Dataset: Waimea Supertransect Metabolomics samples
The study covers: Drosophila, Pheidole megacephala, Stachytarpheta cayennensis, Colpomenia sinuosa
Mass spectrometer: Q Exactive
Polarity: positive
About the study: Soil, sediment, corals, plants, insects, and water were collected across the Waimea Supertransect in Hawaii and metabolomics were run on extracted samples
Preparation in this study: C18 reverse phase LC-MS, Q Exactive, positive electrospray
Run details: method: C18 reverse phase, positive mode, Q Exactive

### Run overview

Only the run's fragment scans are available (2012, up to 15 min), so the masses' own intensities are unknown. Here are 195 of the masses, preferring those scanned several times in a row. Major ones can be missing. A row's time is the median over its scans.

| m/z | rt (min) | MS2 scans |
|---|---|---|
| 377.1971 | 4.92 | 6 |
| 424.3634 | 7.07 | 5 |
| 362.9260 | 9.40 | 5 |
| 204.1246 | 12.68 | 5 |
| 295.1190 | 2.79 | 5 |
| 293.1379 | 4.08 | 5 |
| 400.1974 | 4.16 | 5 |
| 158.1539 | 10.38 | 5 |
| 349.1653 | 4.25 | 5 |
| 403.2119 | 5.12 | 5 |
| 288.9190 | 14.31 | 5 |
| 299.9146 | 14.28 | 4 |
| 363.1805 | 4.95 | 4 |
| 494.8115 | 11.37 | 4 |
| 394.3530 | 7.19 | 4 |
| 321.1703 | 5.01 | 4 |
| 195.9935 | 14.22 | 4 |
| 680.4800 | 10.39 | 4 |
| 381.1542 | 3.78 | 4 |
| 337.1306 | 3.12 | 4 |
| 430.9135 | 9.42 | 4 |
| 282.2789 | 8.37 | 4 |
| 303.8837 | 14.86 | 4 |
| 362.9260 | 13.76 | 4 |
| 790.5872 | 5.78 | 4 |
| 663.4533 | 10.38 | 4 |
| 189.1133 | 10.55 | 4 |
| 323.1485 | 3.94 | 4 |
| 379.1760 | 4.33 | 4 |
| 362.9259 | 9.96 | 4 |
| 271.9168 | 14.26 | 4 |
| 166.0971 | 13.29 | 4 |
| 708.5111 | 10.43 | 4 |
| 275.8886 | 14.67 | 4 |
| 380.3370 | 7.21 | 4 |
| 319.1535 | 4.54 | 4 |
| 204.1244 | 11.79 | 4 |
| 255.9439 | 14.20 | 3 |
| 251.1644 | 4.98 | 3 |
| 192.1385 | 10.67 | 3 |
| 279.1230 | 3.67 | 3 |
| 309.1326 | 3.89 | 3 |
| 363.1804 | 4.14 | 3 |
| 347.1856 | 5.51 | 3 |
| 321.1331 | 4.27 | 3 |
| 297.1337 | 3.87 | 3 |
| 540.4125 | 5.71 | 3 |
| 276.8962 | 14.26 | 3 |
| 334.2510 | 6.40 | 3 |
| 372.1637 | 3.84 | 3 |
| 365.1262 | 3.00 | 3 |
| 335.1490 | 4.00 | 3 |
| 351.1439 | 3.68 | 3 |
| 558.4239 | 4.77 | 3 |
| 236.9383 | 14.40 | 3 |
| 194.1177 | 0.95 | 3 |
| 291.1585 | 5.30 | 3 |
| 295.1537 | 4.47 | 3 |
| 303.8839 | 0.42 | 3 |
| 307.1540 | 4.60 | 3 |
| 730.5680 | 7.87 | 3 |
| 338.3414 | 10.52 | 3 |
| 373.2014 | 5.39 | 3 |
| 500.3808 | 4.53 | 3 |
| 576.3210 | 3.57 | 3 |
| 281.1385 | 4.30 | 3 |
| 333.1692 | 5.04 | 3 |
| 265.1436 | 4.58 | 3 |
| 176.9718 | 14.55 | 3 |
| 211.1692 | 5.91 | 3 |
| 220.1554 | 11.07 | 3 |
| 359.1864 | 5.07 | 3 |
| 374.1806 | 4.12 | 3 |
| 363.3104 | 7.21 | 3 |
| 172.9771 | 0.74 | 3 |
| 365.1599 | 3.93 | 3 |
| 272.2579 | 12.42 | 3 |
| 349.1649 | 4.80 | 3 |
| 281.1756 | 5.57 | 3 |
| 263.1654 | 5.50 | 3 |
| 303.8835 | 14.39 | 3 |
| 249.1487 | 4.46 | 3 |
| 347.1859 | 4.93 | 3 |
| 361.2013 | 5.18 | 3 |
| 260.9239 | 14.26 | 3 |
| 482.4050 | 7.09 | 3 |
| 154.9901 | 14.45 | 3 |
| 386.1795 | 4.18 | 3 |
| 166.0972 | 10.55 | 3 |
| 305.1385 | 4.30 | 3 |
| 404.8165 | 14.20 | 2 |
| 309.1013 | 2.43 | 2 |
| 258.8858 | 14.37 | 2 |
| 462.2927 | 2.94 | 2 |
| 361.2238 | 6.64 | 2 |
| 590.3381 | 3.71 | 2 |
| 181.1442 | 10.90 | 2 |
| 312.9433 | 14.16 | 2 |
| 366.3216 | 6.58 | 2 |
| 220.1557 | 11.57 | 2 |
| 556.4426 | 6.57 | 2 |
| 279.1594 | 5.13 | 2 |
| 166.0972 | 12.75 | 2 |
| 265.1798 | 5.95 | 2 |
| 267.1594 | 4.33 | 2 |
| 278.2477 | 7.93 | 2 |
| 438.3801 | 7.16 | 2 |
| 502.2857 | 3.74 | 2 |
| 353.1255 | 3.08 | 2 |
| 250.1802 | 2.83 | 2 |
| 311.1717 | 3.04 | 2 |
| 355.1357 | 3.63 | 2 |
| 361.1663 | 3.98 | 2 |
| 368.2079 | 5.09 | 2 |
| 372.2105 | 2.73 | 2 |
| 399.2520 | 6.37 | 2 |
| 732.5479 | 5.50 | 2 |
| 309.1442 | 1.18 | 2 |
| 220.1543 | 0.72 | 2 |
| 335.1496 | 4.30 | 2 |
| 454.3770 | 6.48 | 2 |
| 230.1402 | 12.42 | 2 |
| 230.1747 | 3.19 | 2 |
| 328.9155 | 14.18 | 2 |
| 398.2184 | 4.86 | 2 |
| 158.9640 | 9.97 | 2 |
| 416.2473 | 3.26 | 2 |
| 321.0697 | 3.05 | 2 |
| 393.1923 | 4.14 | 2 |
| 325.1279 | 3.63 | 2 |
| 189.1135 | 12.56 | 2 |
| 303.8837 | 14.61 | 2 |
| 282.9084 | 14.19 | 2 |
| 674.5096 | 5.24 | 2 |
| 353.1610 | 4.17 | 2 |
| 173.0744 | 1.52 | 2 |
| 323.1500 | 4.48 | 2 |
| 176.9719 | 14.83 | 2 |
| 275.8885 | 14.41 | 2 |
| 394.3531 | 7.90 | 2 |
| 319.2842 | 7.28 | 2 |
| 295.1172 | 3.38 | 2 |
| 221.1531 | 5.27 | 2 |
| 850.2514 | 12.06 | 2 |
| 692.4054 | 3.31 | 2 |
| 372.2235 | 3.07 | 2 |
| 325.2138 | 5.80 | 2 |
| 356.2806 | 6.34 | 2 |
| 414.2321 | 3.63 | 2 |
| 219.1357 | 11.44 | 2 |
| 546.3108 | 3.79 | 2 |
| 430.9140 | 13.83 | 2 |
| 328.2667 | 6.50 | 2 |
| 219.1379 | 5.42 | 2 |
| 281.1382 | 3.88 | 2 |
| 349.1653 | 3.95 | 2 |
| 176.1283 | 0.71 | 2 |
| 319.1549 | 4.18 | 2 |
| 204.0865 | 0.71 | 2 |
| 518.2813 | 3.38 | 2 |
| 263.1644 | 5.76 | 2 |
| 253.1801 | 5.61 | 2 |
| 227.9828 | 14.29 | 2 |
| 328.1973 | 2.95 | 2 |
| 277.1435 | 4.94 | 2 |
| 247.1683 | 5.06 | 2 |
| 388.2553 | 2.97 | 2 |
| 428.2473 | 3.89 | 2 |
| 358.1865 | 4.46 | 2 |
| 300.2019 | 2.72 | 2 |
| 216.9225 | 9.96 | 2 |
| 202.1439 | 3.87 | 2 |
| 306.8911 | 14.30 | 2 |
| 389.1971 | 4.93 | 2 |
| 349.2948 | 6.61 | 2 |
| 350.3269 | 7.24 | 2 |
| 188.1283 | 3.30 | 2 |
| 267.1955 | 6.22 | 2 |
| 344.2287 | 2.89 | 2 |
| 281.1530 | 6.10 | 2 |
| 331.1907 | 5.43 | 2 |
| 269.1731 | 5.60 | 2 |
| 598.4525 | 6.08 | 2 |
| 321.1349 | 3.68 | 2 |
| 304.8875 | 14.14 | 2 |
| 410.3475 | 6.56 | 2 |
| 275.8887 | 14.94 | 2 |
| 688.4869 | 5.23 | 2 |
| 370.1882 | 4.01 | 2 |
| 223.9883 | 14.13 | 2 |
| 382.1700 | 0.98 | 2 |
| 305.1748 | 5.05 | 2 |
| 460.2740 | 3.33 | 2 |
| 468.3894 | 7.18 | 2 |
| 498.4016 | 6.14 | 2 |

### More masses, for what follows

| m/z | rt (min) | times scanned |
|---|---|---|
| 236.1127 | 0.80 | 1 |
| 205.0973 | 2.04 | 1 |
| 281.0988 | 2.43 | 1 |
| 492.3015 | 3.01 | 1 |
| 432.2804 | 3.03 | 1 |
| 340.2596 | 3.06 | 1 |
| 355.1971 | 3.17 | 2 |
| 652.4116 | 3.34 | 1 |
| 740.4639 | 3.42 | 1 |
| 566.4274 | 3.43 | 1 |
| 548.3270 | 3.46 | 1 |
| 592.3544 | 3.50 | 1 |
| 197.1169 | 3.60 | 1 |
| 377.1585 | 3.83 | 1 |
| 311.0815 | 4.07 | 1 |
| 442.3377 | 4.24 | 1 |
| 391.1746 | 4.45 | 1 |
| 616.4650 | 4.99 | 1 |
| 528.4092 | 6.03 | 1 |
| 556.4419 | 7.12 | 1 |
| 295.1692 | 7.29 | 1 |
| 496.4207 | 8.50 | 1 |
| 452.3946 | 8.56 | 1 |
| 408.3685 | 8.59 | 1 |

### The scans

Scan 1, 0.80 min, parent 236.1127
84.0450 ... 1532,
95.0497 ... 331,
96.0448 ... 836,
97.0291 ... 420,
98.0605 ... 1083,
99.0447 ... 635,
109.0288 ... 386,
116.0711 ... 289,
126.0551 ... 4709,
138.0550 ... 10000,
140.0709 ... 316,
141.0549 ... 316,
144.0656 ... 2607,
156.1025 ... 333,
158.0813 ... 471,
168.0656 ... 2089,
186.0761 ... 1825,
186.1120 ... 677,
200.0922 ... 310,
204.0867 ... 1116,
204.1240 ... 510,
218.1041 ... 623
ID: [M+H]+ of C9H17NO6; probably Methyl 2-acetamido-2-deoxy-glucopyranoside, COC1OC(CO)C(O)C(O)C1NC(C)=O or a near isomer. Likely class: Organooxygen compounds.
Annotated peaks: 218.1041: C9H16NO5+ (H2O lost) | 204.0867: C8H14NO5+ (CH4O lost) | 186.0761: C8H12NO4+ | 168.0656: C8H10NO3+ | 158.0813: C7H12NO3+ (C2H6O3 lost) | 144.0656: C6H10NO3+ (C3H8O3 lost) | 138.0550: C7H8NO2+ | 126.0551: C6H8NO2+ | 99.0447: C5H7O2+ | 98.0605: C5H8NO+ | 97.0291: C5H5O2+ | 96.0448: C5H6NO+ | 84.0450: C4H6NO+

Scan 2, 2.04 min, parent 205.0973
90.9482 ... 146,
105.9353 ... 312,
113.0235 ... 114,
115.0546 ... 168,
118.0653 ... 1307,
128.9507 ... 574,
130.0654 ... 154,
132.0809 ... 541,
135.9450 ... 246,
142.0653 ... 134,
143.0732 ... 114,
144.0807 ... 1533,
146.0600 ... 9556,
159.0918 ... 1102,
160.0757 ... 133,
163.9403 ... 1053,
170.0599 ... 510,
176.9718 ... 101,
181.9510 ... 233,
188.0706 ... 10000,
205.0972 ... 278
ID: Neutral formula C11H12N2O2 ([M+H]+); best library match Tryptophan, SMILES NC(Cc1c[nH]c2ccccc12)C(=O)O. The spectrum does not separate it from O=C(O)CNCc1c[nH]c2ccccc12.
Annotated peaks: 205.0972: C11H13N2O2+ (precursor) | 188.0706: C11H10NO2+ (NH3 lost) | 170.0599: C11H8NO+ (H2O + NH3 lost) | 160.0757: C10H10NO+ (CH3NO lost) | 159.0918: C10H11N2+ (CH2O2 lost) | 146.0600: C9H8NO+ (C2H5NO lost) | 144.0807: C10H10N+ (CH3NO2 lost) | 142.0653: C10H8N+ (CH5NO2 lost) | 132.0809: C9H10N+ (C2H3NO2 lost) | 130.0654: C9H8N+ (C2H5NO2 lost) | 118.0653: C8H8N+ (C3H5NO2 lost) | 115.0546: C9H7+ (C2H6N2O2 lost)

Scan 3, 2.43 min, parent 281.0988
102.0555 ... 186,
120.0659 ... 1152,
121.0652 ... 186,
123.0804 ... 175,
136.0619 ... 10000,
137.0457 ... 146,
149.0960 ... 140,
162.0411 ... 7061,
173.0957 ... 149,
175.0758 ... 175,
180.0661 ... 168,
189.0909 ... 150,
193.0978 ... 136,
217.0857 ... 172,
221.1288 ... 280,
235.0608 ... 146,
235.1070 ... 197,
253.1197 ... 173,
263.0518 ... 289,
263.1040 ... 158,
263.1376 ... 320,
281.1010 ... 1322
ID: [M+H]+ of C10H12N6O4; best candidate, uncertain: 3-hydroxy-2-(7H-purin-6-ylcarbamoylamino)butanoic acid, CC(O)C(NC(=O)Nc1ncnc2nc[nH]c12)C(=O)O.
Possible structures for C10H12N6O4 [M+H]+ (probability): 3-hydroxy-2-(7H-purin-6-ylcarbamoylamino)butanoic acid, CC(O)C(NC(=O)Nc1ncnc2nc[nH]c12)C(=O)O (65%) | not listed (35%)
Annotated peaks: 281.1010: C10H13N6O4+ (precursor) | 162.0411: C6H4N5O+ | 136.0619: C5H6N5+ | 120.0659: C4H10NO3+

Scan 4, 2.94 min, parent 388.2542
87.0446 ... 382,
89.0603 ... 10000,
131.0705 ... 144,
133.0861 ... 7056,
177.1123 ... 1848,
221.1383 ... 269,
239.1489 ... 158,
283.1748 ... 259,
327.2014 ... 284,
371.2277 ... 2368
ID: C16H34O9, seen as [M+NH4]+; assigned to Octaethylene glycol, OCCOCCOCCOCCOCCOCCOCCOCCO.
Possible structures for C16H34O9 [M+NH4]+ (probability): Octaethylene glycol, OCCOCCOCCOCCOCCOCCOCCOCCO (91%) | not listed (9%)
Annotated peaks: 371.2277: C16H35O9+ (NH3 lost) | 177.1123: C8H17O4+ (piece *CCOCCOCCOCCO) | 133.0861: C6H13O3+ (piece *CCOCCOCCO) | 89.0603: C4H9O2+ (piece *CCOCCO)

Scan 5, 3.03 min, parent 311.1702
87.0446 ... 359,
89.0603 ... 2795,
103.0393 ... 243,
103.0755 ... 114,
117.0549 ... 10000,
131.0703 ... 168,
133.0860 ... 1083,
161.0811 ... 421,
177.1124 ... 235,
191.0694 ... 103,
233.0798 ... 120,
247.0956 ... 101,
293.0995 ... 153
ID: [M+H]+ of C13H26O8; best candidate, uncertain: COC(=O)COCCOCCOCCOCCOCCO.
Possible structures for C13H26O8 [M+H]+ (probability): COC(=O)COCCOCCOCCOCCOCCO (64%) | not listed (36%)
Annotated peaks: 161.0811: C7H13O4+ | 133.0860: C6H13O3+ | 117.0549: C5H9O3+ | 89.0603: C4H9O2+

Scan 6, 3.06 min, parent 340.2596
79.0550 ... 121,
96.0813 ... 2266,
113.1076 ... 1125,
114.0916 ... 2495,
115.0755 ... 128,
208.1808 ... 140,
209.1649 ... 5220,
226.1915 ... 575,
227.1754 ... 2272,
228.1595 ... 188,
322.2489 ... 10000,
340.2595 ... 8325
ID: Likely O=C1CCCCCNC(=O)CCCCCNC(=O)CCCCCN1 (C18H33N3O3, [M+H]+).
Possible structures for C18H33N3O3 [M+H]+ (probability): O=C1CCCCCNC(=O)CCCCCNC(=O)CCCCCN1 (75%) | not listed (25%)
Annotated peaks: 340.2595: C18H34N3O3+ (precursor) | 322.2489: C18H32N3O2+ (H2O lost) | 227.1754: C12H23N2O2+ | 226.1915: C12H24N3O+ | 209.1649: C12H21N2O+ | 114.0916: C6H12NO+ | 113.1076: C6H13N2+ | 96.0813: C6H10N+

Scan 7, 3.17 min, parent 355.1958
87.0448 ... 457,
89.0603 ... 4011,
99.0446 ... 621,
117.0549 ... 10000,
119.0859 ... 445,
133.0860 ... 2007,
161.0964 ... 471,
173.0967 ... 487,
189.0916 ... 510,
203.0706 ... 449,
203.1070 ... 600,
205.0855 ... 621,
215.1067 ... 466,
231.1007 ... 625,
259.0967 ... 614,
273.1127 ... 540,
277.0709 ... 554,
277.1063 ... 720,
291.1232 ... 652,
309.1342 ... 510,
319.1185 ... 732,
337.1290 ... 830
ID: Tentatively COC(=O)COCCOCCOCCOCCOCCOCCO or a related isomer (C15H30O9, [M+H]+).
Possible structures for C15H30O9 [M+H]+ (probability): COC(=O)COCCOCCOCCOCCOCCOCCO (27%) | not listed (73%)
Annotated peaks: 189.0916: C12H13O2+ | 173.0967: C12H13O+ | 161.0964: C11H13O+ | 133.0860: C6H13O3+ | 119.0859: C9H11+ | 117.0549: C5H9O3+ | 99.0446: C5H7O2+ | 89.0603: C4H9O2+ | 87.0448: C4H7O2+

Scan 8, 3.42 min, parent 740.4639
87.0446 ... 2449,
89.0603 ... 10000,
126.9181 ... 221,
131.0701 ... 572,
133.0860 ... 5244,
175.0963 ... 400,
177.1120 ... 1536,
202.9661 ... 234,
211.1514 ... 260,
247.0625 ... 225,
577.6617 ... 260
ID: Likely HO-PEG16-OH, OCCOCCOCCOCCOCCOCCOCCOCCOCCOCCOCCOCCOCCOCCOCCOCCO (C32H66O17, [M+NH4]+).
Possible structures for C32H66O17 [M+NH4]+ (probability): HO-PEG16-OH, OCCOCCOCCOCCOCCOCCOCCOCCOCCOCCOCCOCCOCCOCCOCCOCCO (83%) | not listed (17%)
Annotated peaks: 177.1120: C8H17O4+ (piece *CCOCCOCCOCCO) | 175.0963: C8H15O4+ | 133.0860: C6H13O3+ (piece *CCOCCOCCO) | 131.0701: C6H11O3+ | 89.0603: C4H9O2+ (piece *CCOCCO) | 87.0446: C4H7O2+

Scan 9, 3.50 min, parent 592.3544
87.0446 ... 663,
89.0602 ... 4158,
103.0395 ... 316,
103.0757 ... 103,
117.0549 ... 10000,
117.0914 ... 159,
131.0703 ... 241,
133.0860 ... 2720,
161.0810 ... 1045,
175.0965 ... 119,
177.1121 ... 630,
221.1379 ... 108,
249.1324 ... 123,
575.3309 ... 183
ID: Likely COC(=O)COCCOCCOCCOCCOCCOCCOCCOCCOCCOCCOCCO (C25H50O14, [M+NH4]+).
Possible structures for C25H50O14 [M+NH4]+ (probability): COC(=O)COCCOCCOCCOCCOCCOCCOCCOCCOCCOCCOCCO (74%) | not listed (26%)
Annotated peaks: 177.1121: C8H17O4+ (piece *CCOCCOCCOCCO) | 161.0810: C7H13O4+ | 133.0860: C6H13O3+ (piece *CCOCCOCCO) | 117.0549: C5H9O3+ | 89.0602: C4H9O2+ (piece *CCOCCO) | 87.0446: C4H7O2+

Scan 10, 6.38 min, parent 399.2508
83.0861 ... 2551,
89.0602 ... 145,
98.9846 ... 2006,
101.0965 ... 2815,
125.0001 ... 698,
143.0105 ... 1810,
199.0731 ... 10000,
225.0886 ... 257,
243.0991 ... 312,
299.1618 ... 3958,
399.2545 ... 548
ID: [M+H]+ of Tri(butoxyethyl)phosphate (C18H39O7P); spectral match. CCCCOCCOP(=O)(OCCOCCCC)OCCOCCCC.
Annotated peaks: 399.2545: C18H40O7P+ (precursor) | 299.1618: C12H28O6P+ (piece *OP(=O)(OCCOCCCC)OCCOCCCC) | 243.0991: C8H20O6P+ | 225.0886: C8H18O5P+ | 199.0731: C6H16O5P+ | 143.0105: C2H8O5P+ | 125.0001: C2H6O4P+ | 101.0965: C6H13O+ (piece *CCOCCCC) | 98.9846: H4O4P+ | 83.0861: C6H11+

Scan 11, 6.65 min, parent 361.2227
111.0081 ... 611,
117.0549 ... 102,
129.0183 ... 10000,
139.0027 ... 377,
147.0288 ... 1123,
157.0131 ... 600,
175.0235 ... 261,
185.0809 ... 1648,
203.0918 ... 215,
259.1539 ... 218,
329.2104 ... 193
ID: Tributyl citrate, C18H32O7, [M+H]+, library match (level 2). SMILES CCCCOC(=O)CC(O)(CC(=O)OCCCC)C(=O)OCCCC.
Annotated peaks: 185.0809: C9H13O4+ | 157.0131: C6H5O5+ | 129.0183: C5H5O4+ | 111.0081: C5H3O3+

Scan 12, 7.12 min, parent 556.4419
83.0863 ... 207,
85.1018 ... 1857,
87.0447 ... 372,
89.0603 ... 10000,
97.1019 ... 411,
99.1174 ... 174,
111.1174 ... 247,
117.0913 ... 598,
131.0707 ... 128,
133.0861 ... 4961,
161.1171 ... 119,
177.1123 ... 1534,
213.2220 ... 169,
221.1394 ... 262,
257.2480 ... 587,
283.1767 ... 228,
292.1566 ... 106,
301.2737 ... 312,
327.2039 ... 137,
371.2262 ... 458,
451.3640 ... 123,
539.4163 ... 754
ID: Tentatively Octaethylene glycol monododecyl ether, CCCCCCCCCCCCOCCOCCOCCOCCOCCOCCOCCOCCO or a related isomer (C28H58O9, [M+NH4]+). Likely class: Organooxygen compounds.
Annotated peaks: 539.4163: C28H59O9+ (NH3 lost) | 257.2480: C16H33O2+ | 177.1123: C8H17O4+ | 133.0861: C6H13O3+ | 117.0913: C6H13O2+ | 97.1019: C7H13+ | 89.0603: C4H9O2+ | 85.1018: C6H13+

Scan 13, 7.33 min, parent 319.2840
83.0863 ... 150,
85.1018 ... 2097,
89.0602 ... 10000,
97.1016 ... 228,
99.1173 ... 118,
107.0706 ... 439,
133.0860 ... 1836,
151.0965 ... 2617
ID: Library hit: Triethylene Glycol Monododecyl Ether; C18H38O4; [M+H]+; CCCCCCCCCCCCOCCOCCOCCO. Chain isomers are possible.
Annotated peaks: 151.0965: C6H15O4+ | 107.0706: C4H11O3+ | 99.1173: C7H15+ | 97.1016: C7H13+ | 85.1018: C6H13+

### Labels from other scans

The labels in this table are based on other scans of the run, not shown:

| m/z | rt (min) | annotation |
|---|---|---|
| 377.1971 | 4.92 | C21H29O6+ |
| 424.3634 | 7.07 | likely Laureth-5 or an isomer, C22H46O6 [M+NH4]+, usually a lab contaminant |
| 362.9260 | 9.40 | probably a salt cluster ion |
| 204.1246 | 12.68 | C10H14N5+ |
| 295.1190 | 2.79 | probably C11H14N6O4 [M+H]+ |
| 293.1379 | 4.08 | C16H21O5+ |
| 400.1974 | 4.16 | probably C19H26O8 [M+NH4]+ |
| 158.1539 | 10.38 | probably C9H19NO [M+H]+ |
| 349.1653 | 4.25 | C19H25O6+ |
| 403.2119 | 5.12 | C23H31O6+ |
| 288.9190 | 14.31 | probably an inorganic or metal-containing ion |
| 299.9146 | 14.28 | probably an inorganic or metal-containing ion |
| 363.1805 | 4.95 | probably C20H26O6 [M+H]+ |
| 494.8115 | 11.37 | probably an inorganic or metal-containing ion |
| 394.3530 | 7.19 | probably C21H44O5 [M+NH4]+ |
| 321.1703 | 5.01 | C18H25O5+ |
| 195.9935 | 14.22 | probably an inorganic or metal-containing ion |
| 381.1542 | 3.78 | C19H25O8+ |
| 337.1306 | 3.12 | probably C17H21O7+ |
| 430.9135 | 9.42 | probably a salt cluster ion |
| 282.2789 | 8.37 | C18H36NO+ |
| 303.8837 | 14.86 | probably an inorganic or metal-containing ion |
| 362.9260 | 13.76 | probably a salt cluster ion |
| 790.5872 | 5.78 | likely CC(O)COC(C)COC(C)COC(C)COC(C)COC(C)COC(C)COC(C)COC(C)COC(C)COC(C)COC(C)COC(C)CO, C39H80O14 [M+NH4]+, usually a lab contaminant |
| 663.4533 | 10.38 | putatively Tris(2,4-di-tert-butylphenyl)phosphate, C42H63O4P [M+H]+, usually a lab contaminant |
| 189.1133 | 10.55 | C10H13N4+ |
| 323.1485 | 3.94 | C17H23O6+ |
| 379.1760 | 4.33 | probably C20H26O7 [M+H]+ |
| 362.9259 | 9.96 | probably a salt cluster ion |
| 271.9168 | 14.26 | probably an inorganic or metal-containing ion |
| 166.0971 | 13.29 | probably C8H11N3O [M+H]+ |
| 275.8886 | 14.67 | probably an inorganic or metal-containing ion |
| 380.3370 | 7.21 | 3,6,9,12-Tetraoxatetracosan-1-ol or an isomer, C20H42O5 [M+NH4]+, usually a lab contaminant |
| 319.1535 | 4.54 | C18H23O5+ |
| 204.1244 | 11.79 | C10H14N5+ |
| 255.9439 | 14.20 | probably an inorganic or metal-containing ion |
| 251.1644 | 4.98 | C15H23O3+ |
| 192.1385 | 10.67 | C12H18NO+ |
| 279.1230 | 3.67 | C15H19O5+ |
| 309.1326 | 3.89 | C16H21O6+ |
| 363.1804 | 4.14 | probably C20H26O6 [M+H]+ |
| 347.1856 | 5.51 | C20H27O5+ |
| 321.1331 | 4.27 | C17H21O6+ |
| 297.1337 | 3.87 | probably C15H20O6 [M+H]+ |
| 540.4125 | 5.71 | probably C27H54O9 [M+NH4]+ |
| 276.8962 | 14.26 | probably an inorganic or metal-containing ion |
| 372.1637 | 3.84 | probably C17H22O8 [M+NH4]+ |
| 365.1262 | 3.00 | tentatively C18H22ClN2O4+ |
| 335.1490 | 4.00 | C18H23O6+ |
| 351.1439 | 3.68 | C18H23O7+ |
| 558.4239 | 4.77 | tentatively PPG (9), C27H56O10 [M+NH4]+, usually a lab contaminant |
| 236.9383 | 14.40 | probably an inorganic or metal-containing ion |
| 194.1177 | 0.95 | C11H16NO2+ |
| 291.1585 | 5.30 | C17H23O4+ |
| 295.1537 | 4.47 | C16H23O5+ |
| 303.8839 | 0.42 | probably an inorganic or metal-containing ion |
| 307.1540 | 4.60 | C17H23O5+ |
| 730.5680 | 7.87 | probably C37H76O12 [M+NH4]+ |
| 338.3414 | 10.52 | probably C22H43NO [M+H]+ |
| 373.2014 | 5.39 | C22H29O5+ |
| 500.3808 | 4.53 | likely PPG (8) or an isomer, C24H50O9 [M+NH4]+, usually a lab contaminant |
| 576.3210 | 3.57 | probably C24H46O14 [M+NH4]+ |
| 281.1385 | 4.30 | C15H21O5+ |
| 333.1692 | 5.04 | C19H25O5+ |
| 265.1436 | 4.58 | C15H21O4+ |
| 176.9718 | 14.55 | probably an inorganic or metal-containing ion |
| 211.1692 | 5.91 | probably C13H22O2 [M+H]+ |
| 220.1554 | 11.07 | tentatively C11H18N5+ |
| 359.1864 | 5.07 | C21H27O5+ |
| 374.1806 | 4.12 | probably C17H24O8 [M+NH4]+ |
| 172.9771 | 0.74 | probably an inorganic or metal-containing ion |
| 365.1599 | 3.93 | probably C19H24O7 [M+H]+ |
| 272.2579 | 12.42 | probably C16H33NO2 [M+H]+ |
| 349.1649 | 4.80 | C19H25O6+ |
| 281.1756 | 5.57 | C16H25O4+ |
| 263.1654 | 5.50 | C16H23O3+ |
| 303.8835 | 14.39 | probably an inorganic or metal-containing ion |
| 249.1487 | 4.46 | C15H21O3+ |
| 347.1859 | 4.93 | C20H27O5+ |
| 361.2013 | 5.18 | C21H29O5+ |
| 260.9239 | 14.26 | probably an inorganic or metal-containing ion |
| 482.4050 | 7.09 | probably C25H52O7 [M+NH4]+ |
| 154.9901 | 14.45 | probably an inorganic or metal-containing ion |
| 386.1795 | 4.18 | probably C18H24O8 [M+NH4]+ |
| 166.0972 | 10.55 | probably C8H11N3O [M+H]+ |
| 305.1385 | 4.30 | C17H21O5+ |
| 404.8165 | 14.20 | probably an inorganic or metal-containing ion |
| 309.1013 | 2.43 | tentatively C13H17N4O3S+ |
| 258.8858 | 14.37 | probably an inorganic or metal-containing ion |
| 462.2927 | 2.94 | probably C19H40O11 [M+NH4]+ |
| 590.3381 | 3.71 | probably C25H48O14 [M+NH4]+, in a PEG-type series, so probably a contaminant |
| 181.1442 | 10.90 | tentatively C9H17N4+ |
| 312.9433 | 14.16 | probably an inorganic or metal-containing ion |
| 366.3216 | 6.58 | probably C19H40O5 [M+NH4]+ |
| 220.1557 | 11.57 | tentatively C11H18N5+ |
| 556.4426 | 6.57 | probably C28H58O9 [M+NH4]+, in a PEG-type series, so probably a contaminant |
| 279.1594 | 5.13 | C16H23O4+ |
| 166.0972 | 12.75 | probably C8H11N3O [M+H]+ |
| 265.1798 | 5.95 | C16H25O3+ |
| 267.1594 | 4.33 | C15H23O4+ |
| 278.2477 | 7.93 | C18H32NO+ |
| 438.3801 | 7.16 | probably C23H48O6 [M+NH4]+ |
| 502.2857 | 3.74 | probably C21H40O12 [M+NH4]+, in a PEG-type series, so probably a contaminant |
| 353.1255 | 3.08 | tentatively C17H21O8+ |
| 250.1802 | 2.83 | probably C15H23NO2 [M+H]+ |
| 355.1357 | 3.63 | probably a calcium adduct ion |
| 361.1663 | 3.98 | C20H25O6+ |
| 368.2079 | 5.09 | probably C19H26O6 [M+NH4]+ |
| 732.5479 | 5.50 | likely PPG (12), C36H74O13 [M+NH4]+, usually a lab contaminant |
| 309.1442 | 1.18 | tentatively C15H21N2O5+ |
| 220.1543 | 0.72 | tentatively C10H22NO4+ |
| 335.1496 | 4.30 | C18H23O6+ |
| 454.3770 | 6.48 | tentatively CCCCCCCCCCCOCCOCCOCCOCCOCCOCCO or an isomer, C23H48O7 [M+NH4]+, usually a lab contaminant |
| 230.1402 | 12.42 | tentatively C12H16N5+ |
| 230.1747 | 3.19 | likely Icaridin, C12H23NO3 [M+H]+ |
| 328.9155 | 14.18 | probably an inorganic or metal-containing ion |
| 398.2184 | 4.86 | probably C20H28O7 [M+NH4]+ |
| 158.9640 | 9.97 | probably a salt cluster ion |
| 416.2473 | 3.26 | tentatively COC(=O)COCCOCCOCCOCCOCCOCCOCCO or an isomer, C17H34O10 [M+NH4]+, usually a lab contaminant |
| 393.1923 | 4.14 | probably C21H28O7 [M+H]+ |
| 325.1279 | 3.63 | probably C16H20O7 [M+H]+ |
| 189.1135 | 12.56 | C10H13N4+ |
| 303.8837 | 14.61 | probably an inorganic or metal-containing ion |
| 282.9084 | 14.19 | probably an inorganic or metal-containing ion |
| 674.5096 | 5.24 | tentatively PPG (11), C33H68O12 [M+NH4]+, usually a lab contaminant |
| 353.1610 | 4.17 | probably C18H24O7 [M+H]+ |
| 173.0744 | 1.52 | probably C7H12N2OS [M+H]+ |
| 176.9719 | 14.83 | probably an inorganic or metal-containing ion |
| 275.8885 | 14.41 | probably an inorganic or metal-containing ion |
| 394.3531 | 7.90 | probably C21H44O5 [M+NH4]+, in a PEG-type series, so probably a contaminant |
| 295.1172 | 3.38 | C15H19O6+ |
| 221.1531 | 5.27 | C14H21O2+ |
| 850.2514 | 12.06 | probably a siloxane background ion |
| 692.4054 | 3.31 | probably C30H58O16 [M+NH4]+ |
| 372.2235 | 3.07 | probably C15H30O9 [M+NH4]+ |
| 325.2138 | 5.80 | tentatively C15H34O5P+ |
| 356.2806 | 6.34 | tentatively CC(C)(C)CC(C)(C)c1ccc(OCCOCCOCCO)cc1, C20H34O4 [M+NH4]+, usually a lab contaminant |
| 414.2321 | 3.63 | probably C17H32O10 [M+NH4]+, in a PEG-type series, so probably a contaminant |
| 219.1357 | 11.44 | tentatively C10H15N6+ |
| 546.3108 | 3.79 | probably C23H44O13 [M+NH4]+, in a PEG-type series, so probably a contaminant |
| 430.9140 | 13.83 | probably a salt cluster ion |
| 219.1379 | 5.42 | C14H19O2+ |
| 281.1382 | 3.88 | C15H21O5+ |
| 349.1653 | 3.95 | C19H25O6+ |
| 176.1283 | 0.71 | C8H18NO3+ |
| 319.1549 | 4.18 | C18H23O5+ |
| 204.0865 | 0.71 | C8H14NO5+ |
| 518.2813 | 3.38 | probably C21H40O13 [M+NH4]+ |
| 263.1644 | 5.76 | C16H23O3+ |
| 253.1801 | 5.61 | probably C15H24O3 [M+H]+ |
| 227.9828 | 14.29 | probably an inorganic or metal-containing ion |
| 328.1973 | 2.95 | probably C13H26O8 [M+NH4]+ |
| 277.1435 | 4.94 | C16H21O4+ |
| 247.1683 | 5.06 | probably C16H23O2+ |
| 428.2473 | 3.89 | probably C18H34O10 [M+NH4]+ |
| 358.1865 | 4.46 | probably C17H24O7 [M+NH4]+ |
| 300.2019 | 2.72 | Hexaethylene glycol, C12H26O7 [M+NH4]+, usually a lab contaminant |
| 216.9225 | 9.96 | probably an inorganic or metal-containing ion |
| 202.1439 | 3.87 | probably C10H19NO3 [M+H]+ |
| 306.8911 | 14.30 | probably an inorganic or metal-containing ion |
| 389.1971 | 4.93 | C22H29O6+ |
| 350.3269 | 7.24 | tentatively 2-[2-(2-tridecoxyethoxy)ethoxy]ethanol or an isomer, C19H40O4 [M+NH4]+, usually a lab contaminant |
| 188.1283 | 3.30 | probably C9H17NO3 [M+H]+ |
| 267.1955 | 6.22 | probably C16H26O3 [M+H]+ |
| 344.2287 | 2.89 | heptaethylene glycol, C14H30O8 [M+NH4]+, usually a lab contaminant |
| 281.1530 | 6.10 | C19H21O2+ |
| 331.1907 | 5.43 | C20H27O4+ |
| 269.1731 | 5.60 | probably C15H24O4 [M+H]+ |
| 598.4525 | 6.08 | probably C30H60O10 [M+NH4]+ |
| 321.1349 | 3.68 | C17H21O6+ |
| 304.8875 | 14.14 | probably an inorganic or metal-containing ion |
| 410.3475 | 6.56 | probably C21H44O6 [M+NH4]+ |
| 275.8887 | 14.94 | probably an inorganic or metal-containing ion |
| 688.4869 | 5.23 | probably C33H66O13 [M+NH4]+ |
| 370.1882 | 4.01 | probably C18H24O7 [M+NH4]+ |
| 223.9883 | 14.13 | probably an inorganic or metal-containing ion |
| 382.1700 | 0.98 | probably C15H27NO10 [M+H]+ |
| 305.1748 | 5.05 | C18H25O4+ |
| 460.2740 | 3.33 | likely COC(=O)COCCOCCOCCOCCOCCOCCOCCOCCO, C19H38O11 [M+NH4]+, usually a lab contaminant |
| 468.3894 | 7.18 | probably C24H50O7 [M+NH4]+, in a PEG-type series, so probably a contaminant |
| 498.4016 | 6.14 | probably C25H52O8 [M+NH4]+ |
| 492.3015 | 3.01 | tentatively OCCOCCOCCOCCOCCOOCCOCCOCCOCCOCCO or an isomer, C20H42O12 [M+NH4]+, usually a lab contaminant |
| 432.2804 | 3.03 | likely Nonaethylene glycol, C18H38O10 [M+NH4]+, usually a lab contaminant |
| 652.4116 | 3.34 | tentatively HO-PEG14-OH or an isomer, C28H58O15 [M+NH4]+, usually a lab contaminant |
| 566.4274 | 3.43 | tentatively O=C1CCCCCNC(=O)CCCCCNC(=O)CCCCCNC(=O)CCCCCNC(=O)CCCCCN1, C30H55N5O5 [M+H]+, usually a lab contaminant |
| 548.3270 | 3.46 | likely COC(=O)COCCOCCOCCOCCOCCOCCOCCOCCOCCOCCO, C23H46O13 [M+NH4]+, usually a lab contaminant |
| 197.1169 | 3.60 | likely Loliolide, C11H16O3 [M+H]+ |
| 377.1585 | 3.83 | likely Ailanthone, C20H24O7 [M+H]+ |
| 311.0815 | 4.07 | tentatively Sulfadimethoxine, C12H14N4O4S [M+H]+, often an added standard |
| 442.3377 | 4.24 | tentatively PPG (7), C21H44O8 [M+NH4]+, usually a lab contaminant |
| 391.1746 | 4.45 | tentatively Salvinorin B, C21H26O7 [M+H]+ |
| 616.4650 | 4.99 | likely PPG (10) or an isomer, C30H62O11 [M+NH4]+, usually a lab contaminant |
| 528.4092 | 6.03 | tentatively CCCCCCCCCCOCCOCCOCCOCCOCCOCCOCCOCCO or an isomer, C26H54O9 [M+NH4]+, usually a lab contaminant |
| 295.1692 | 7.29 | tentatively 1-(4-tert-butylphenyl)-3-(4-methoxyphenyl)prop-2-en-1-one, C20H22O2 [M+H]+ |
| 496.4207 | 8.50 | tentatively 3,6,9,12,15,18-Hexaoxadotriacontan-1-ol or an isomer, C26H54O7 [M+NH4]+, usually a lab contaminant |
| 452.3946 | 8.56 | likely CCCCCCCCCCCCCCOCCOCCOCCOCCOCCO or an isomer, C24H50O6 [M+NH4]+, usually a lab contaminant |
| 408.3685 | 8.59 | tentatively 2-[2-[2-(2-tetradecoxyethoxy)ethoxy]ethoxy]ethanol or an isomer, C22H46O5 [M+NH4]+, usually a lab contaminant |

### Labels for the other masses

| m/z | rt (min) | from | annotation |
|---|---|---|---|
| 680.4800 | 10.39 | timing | probably [M+NH4]+ of the molecule that gives 663.4533 (putatively Tris(2,4-di-tert-butylphenyl)phosphate), usually a lab contaminant |
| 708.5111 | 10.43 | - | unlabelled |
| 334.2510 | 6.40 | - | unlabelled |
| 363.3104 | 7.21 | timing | probably [M+H]+ of the molecule that gives 380.3370 (3,6,9,12-Tetraoxatetracosan-1-ol or an isomer), usually a lab contaminant |
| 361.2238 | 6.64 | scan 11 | putatively Tributyl citrate, C18H32O7 [M+H]+, usually a lab contaminant |
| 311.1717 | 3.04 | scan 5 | tentatively COC(=O)COCCOCCOCCOCCOCCO, C13H26O8 [M+H]+, usually a lab contaminant |
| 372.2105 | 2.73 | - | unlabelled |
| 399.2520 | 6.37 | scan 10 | putatively Tri(butoxyethyl)phosphate, C18H39O7P [M+H]+, usually a lab contaminant |
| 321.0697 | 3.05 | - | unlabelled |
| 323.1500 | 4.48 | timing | probably [M+H-H2O]+ of the molecule that gives 358.1865 (C17H24O7) |
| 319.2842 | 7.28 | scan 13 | putatively Triethylene Glycol Monododecyl Ether or an isomer, C18H38O4 [M+H]+, usually a lab contaminant |
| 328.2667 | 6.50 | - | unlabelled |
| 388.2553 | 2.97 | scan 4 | Octaethylene glycol, C16H34O9 [M+NH4]+, usually a lab contaminant |
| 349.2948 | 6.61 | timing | probably [M+H]+ of the molecule that gives 366.3216 (C19H40O5) |
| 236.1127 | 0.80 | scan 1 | likely Methyl 2-acetamido-2-deoxy-glucopyranoside or an isomer, C9H17NO6 [M+H]+ |
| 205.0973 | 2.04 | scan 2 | putatively Tryptophan or an isomer, C11H12N2O2 [M+H]+ |
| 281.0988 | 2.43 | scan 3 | tentatively 3-hydroxy-2-(7H-purin-6-ylcarbamoylamino)butanoic acid, C10H12N6O4 [M+H]+ |
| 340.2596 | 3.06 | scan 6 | likely O=C1CCCCCNC(=O)CCCCCNC(=O)CCCCCN1, C18H33N3O3 [M+H]+, usually a lab contaminant |
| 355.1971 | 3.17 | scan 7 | tentatively COC(=O)COCCOCCOCCOCCOCCOCCO or an isomer, C15H30O9 [M+H]+, usually a lab contaminant |
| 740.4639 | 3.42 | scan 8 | likely HO-PEG16-OH, C32H66O17 [M+NH4]+, usually a lab contaminant |
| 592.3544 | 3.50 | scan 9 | likely COC(=O)COCCOCCOCCOCCOCCOCCOCCOCCOCCOCCOCCO, C25H50O14 [M+NH4]+, usually a lab contaminant |
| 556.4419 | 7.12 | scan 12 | tentatively Octaethylene glycol monododecyl ether or an isomer, C28H58O9 [M+NH4]+, usually a lab contaminant |

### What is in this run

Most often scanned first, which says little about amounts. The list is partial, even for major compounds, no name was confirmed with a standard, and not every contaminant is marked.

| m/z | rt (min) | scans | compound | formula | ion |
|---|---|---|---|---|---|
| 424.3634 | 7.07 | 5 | likely Laureth-5 or an isomer, usually a lab contaminant | C22H46O6 | [M+NH4]+ |
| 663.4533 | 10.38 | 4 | putatively Tris(2,4-di-tert-butylphenyl)phosphate, usually a lab contaminant | C42H63O4P | [M+H]+ |
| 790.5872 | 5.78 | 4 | likely CC(O)COC(C)COC(C)COC(C)COC(C)COC(C)COC(C)COC(C)COC(C)COC(C)COC(C)COC(C)COC(C)CO, usually a lab contaminant | C39H80O14 | [M+NH4]+ |
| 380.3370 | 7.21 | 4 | 3,6,9,12-Tetraoxatetracosan-1-ol or an isomer, usually a lab contaminant | C20H42O5 | [M+NH4]+ |
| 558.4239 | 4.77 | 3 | tentatively PPG (9), usually a lab contaminant | C27H56O10 | [M+NH4]+ |
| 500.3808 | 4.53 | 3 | likely PPG (8) or an isomer, usually a lab contaminant | C24H50O9 | [M+NH4]+ |
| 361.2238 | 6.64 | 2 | putatively Tributyl citrate, usually a lab contaminant | C18H32O7 | [M+H]+ |
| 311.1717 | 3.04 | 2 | tentatively COC(=O)COCCOCCOCCOCCOCCO, usually a lab contaminant | C13H26O8 | [M+H]+ |
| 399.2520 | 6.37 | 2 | putatively Tri(butoxyethyl)phosphate, usually a lab contaminant | C18H39O7P | [M+H]+ |
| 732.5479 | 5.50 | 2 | likely PPG (12), usually a lab contaminant | C36H74O13 | [M+NH4]+ |
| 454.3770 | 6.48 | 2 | tentatively CCCCCCCCCCCOCCOCCOCCOCCOCCOCCO or an isomer, usually a lab contaminant | C23H48O7 | [M+NH4]+ |
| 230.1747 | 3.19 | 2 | likely Icaridin | C12H23NO3 | [M+H]+ |
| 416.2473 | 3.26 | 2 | tentatively COC(=O)COCCOCCOCCOCCOCCOCCOCCO or an isomer, usually a lab contaminant | C17H34O10 | [M+NH4]+ |
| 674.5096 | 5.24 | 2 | tentatively PPG (11), usually a lab contaminant | C33H68O12 | [M+NH4]+ |
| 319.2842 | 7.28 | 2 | putatively Triethylene Glycol Monododecyl Ether or an isomer, usually a lab contaminant | C18H38O4 | [M+H]+ |
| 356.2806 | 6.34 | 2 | tentatively CC(C)(C)CC(C)(C)c1ccc(OCCOCCOCCO)cc1, usually a lab contaminant | C20H34O4 | [M+NH4]+ |
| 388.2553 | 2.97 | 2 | Octaethylene glycol, usually a lab contaminant | C16H34O9 | [M+NH4]+ |
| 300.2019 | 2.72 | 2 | Hexaethylene glycol, usually a lab contaminant | C12H26O7 | [M+NH4]+ |
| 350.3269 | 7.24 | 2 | tentatively 2-[2-(2-tridecoxyethoxy)ethoxy]ethanol or an isomer, usually a lab contaminant | C19H40O4 | [M+NH4]+ |
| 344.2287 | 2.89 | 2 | heptaethylene glycol, usually a lab contaminant | C14H30O8 | [M+NH4]+ |
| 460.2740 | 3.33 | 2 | likely COC(=O)COCCOCCOCCOCCOCCOCCOCCOCCO, usually a lab contaminant | C19H38O11 | [M+NH4]+ |
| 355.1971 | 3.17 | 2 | tentatively COC(=O)COCCOCCOCCOCCOCCOCCO or an isomer, usually a lab contaminant | C15H30O9 | [M+H]+ |
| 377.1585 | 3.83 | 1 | likely Ailanthone | C20H24O7 | [M+H]+ |
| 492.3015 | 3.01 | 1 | tentatively OCCOCCOCCOCCOCCOOCCOCCOCCOCCOCCO or an isomer, usually a lab contaminant | C20H42O12 | [M+NH4]+ |
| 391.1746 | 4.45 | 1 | tentatively Salvinorin B | C21H26O7 | [M+H]+ |
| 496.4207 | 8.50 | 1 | tentatively 3,6,9,12,15,18-Hexaoxadotriacontan-1-ol or an isomer, usually a lab contaminant | C26H54O7 | [M+NH4]+ |
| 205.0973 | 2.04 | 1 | putatively Tryptophan or an isomer | C11H12N2O2 | [M+H]+ |
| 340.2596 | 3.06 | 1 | likely O=C1CCCCCNC(=O)CCCCCNC(=O)CCCCCN1, usually a lab contaminant | C18H33N3O3 | [M+H]+ |
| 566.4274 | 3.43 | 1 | tentatively O=C1CCCCCNC(=O)CCCCCNC(=O)CCCCCNC(=O)CCCCCNC(=O)CCCCCN1, usually a lab contaminant | C30H55N5O5 | [M+H]+ |
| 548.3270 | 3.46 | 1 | likely COC(=O)COCCOCCOCCOCCOCCOCCOCCOCCOCCOCCO, usually a lab contaminant | C23H46O13 | [M+NH4]+ |
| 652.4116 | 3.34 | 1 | tentatively HO-PEG14-OH or an isomer, usually a lab contaminant | C28H58O15 | [M+NH4]+ |
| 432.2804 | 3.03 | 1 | likely Nonaethylene glycol, usually a lab contaminant | C18H38O10 | [M+NH4]+ |
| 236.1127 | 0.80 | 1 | likely Methyl 2-acetamido-2-deoxy-glucopyranoside or an isomer | C9H17NO6 | [M+H]+ |
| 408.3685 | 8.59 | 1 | tentatively 2-[2-[2-(2-tetradecoxyethoxy)ethoxy]ethoxy]ethanol or an isomer, usually a lab contaminant | C22H46O5 | [M+NH4]+ |
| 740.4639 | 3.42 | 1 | likely HO-PEG16-OH, usually a lab contaminant | C32H66O17 | [M+NH4]+ |
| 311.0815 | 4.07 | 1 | tentatively Sulfadimethoxine, often an added standard | C12H14N4O4S | [M+H]+ |
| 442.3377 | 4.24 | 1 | tentatively PPG (7), usually a lab contaminant | C21H44O8 | [M+NH4]+ |
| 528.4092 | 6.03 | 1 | tentatively CCCCCCCCCCOCCOCCOCCOCCOCCOCCOCCOCCO or an isomer, usually a lab contaminant | C26H54O9 | [M+NH4]+ |
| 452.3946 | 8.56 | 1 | likely CCCCCCCCCCCCCCOCCOCCOCCOCCOCCO or an isomer, usually a lab contaminant | C24H50O6 | [M+NH4]+ |
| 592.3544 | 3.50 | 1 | likely COC(=O)COCCOCCOCCOCCOCCOCCOCCOCCOCCOCCOCCO, usually a lab contaminant | C25H50O14 | [M+NH4]+ |
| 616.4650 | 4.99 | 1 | likely PPG (10) or an isomer, usually a lab contaminant | C30H62O11 | [M+NH4]+ |
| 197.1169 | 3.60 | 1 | likely Loliolide | C11H16O3 | [M+H]+ |
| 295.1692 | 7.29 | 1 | tentatively 1-(4-tert-butylphenyl)-3-(4-methoxyphenyl)prop-2-en-1-one | C20H22O2 | [M+H]+ |
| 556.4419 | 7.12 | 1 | tentatively Octaethylene glycol monododecyl ether or an isomer, usually a lab contaminant | C28H58O9 | [M+NH4]+ |
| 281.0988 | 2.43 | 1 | tentatively 3-hydroxy-2-(7H-purin-6-ylcarbamoylamino)butanoic acid | C10H12N6O4 | [M+H]+ |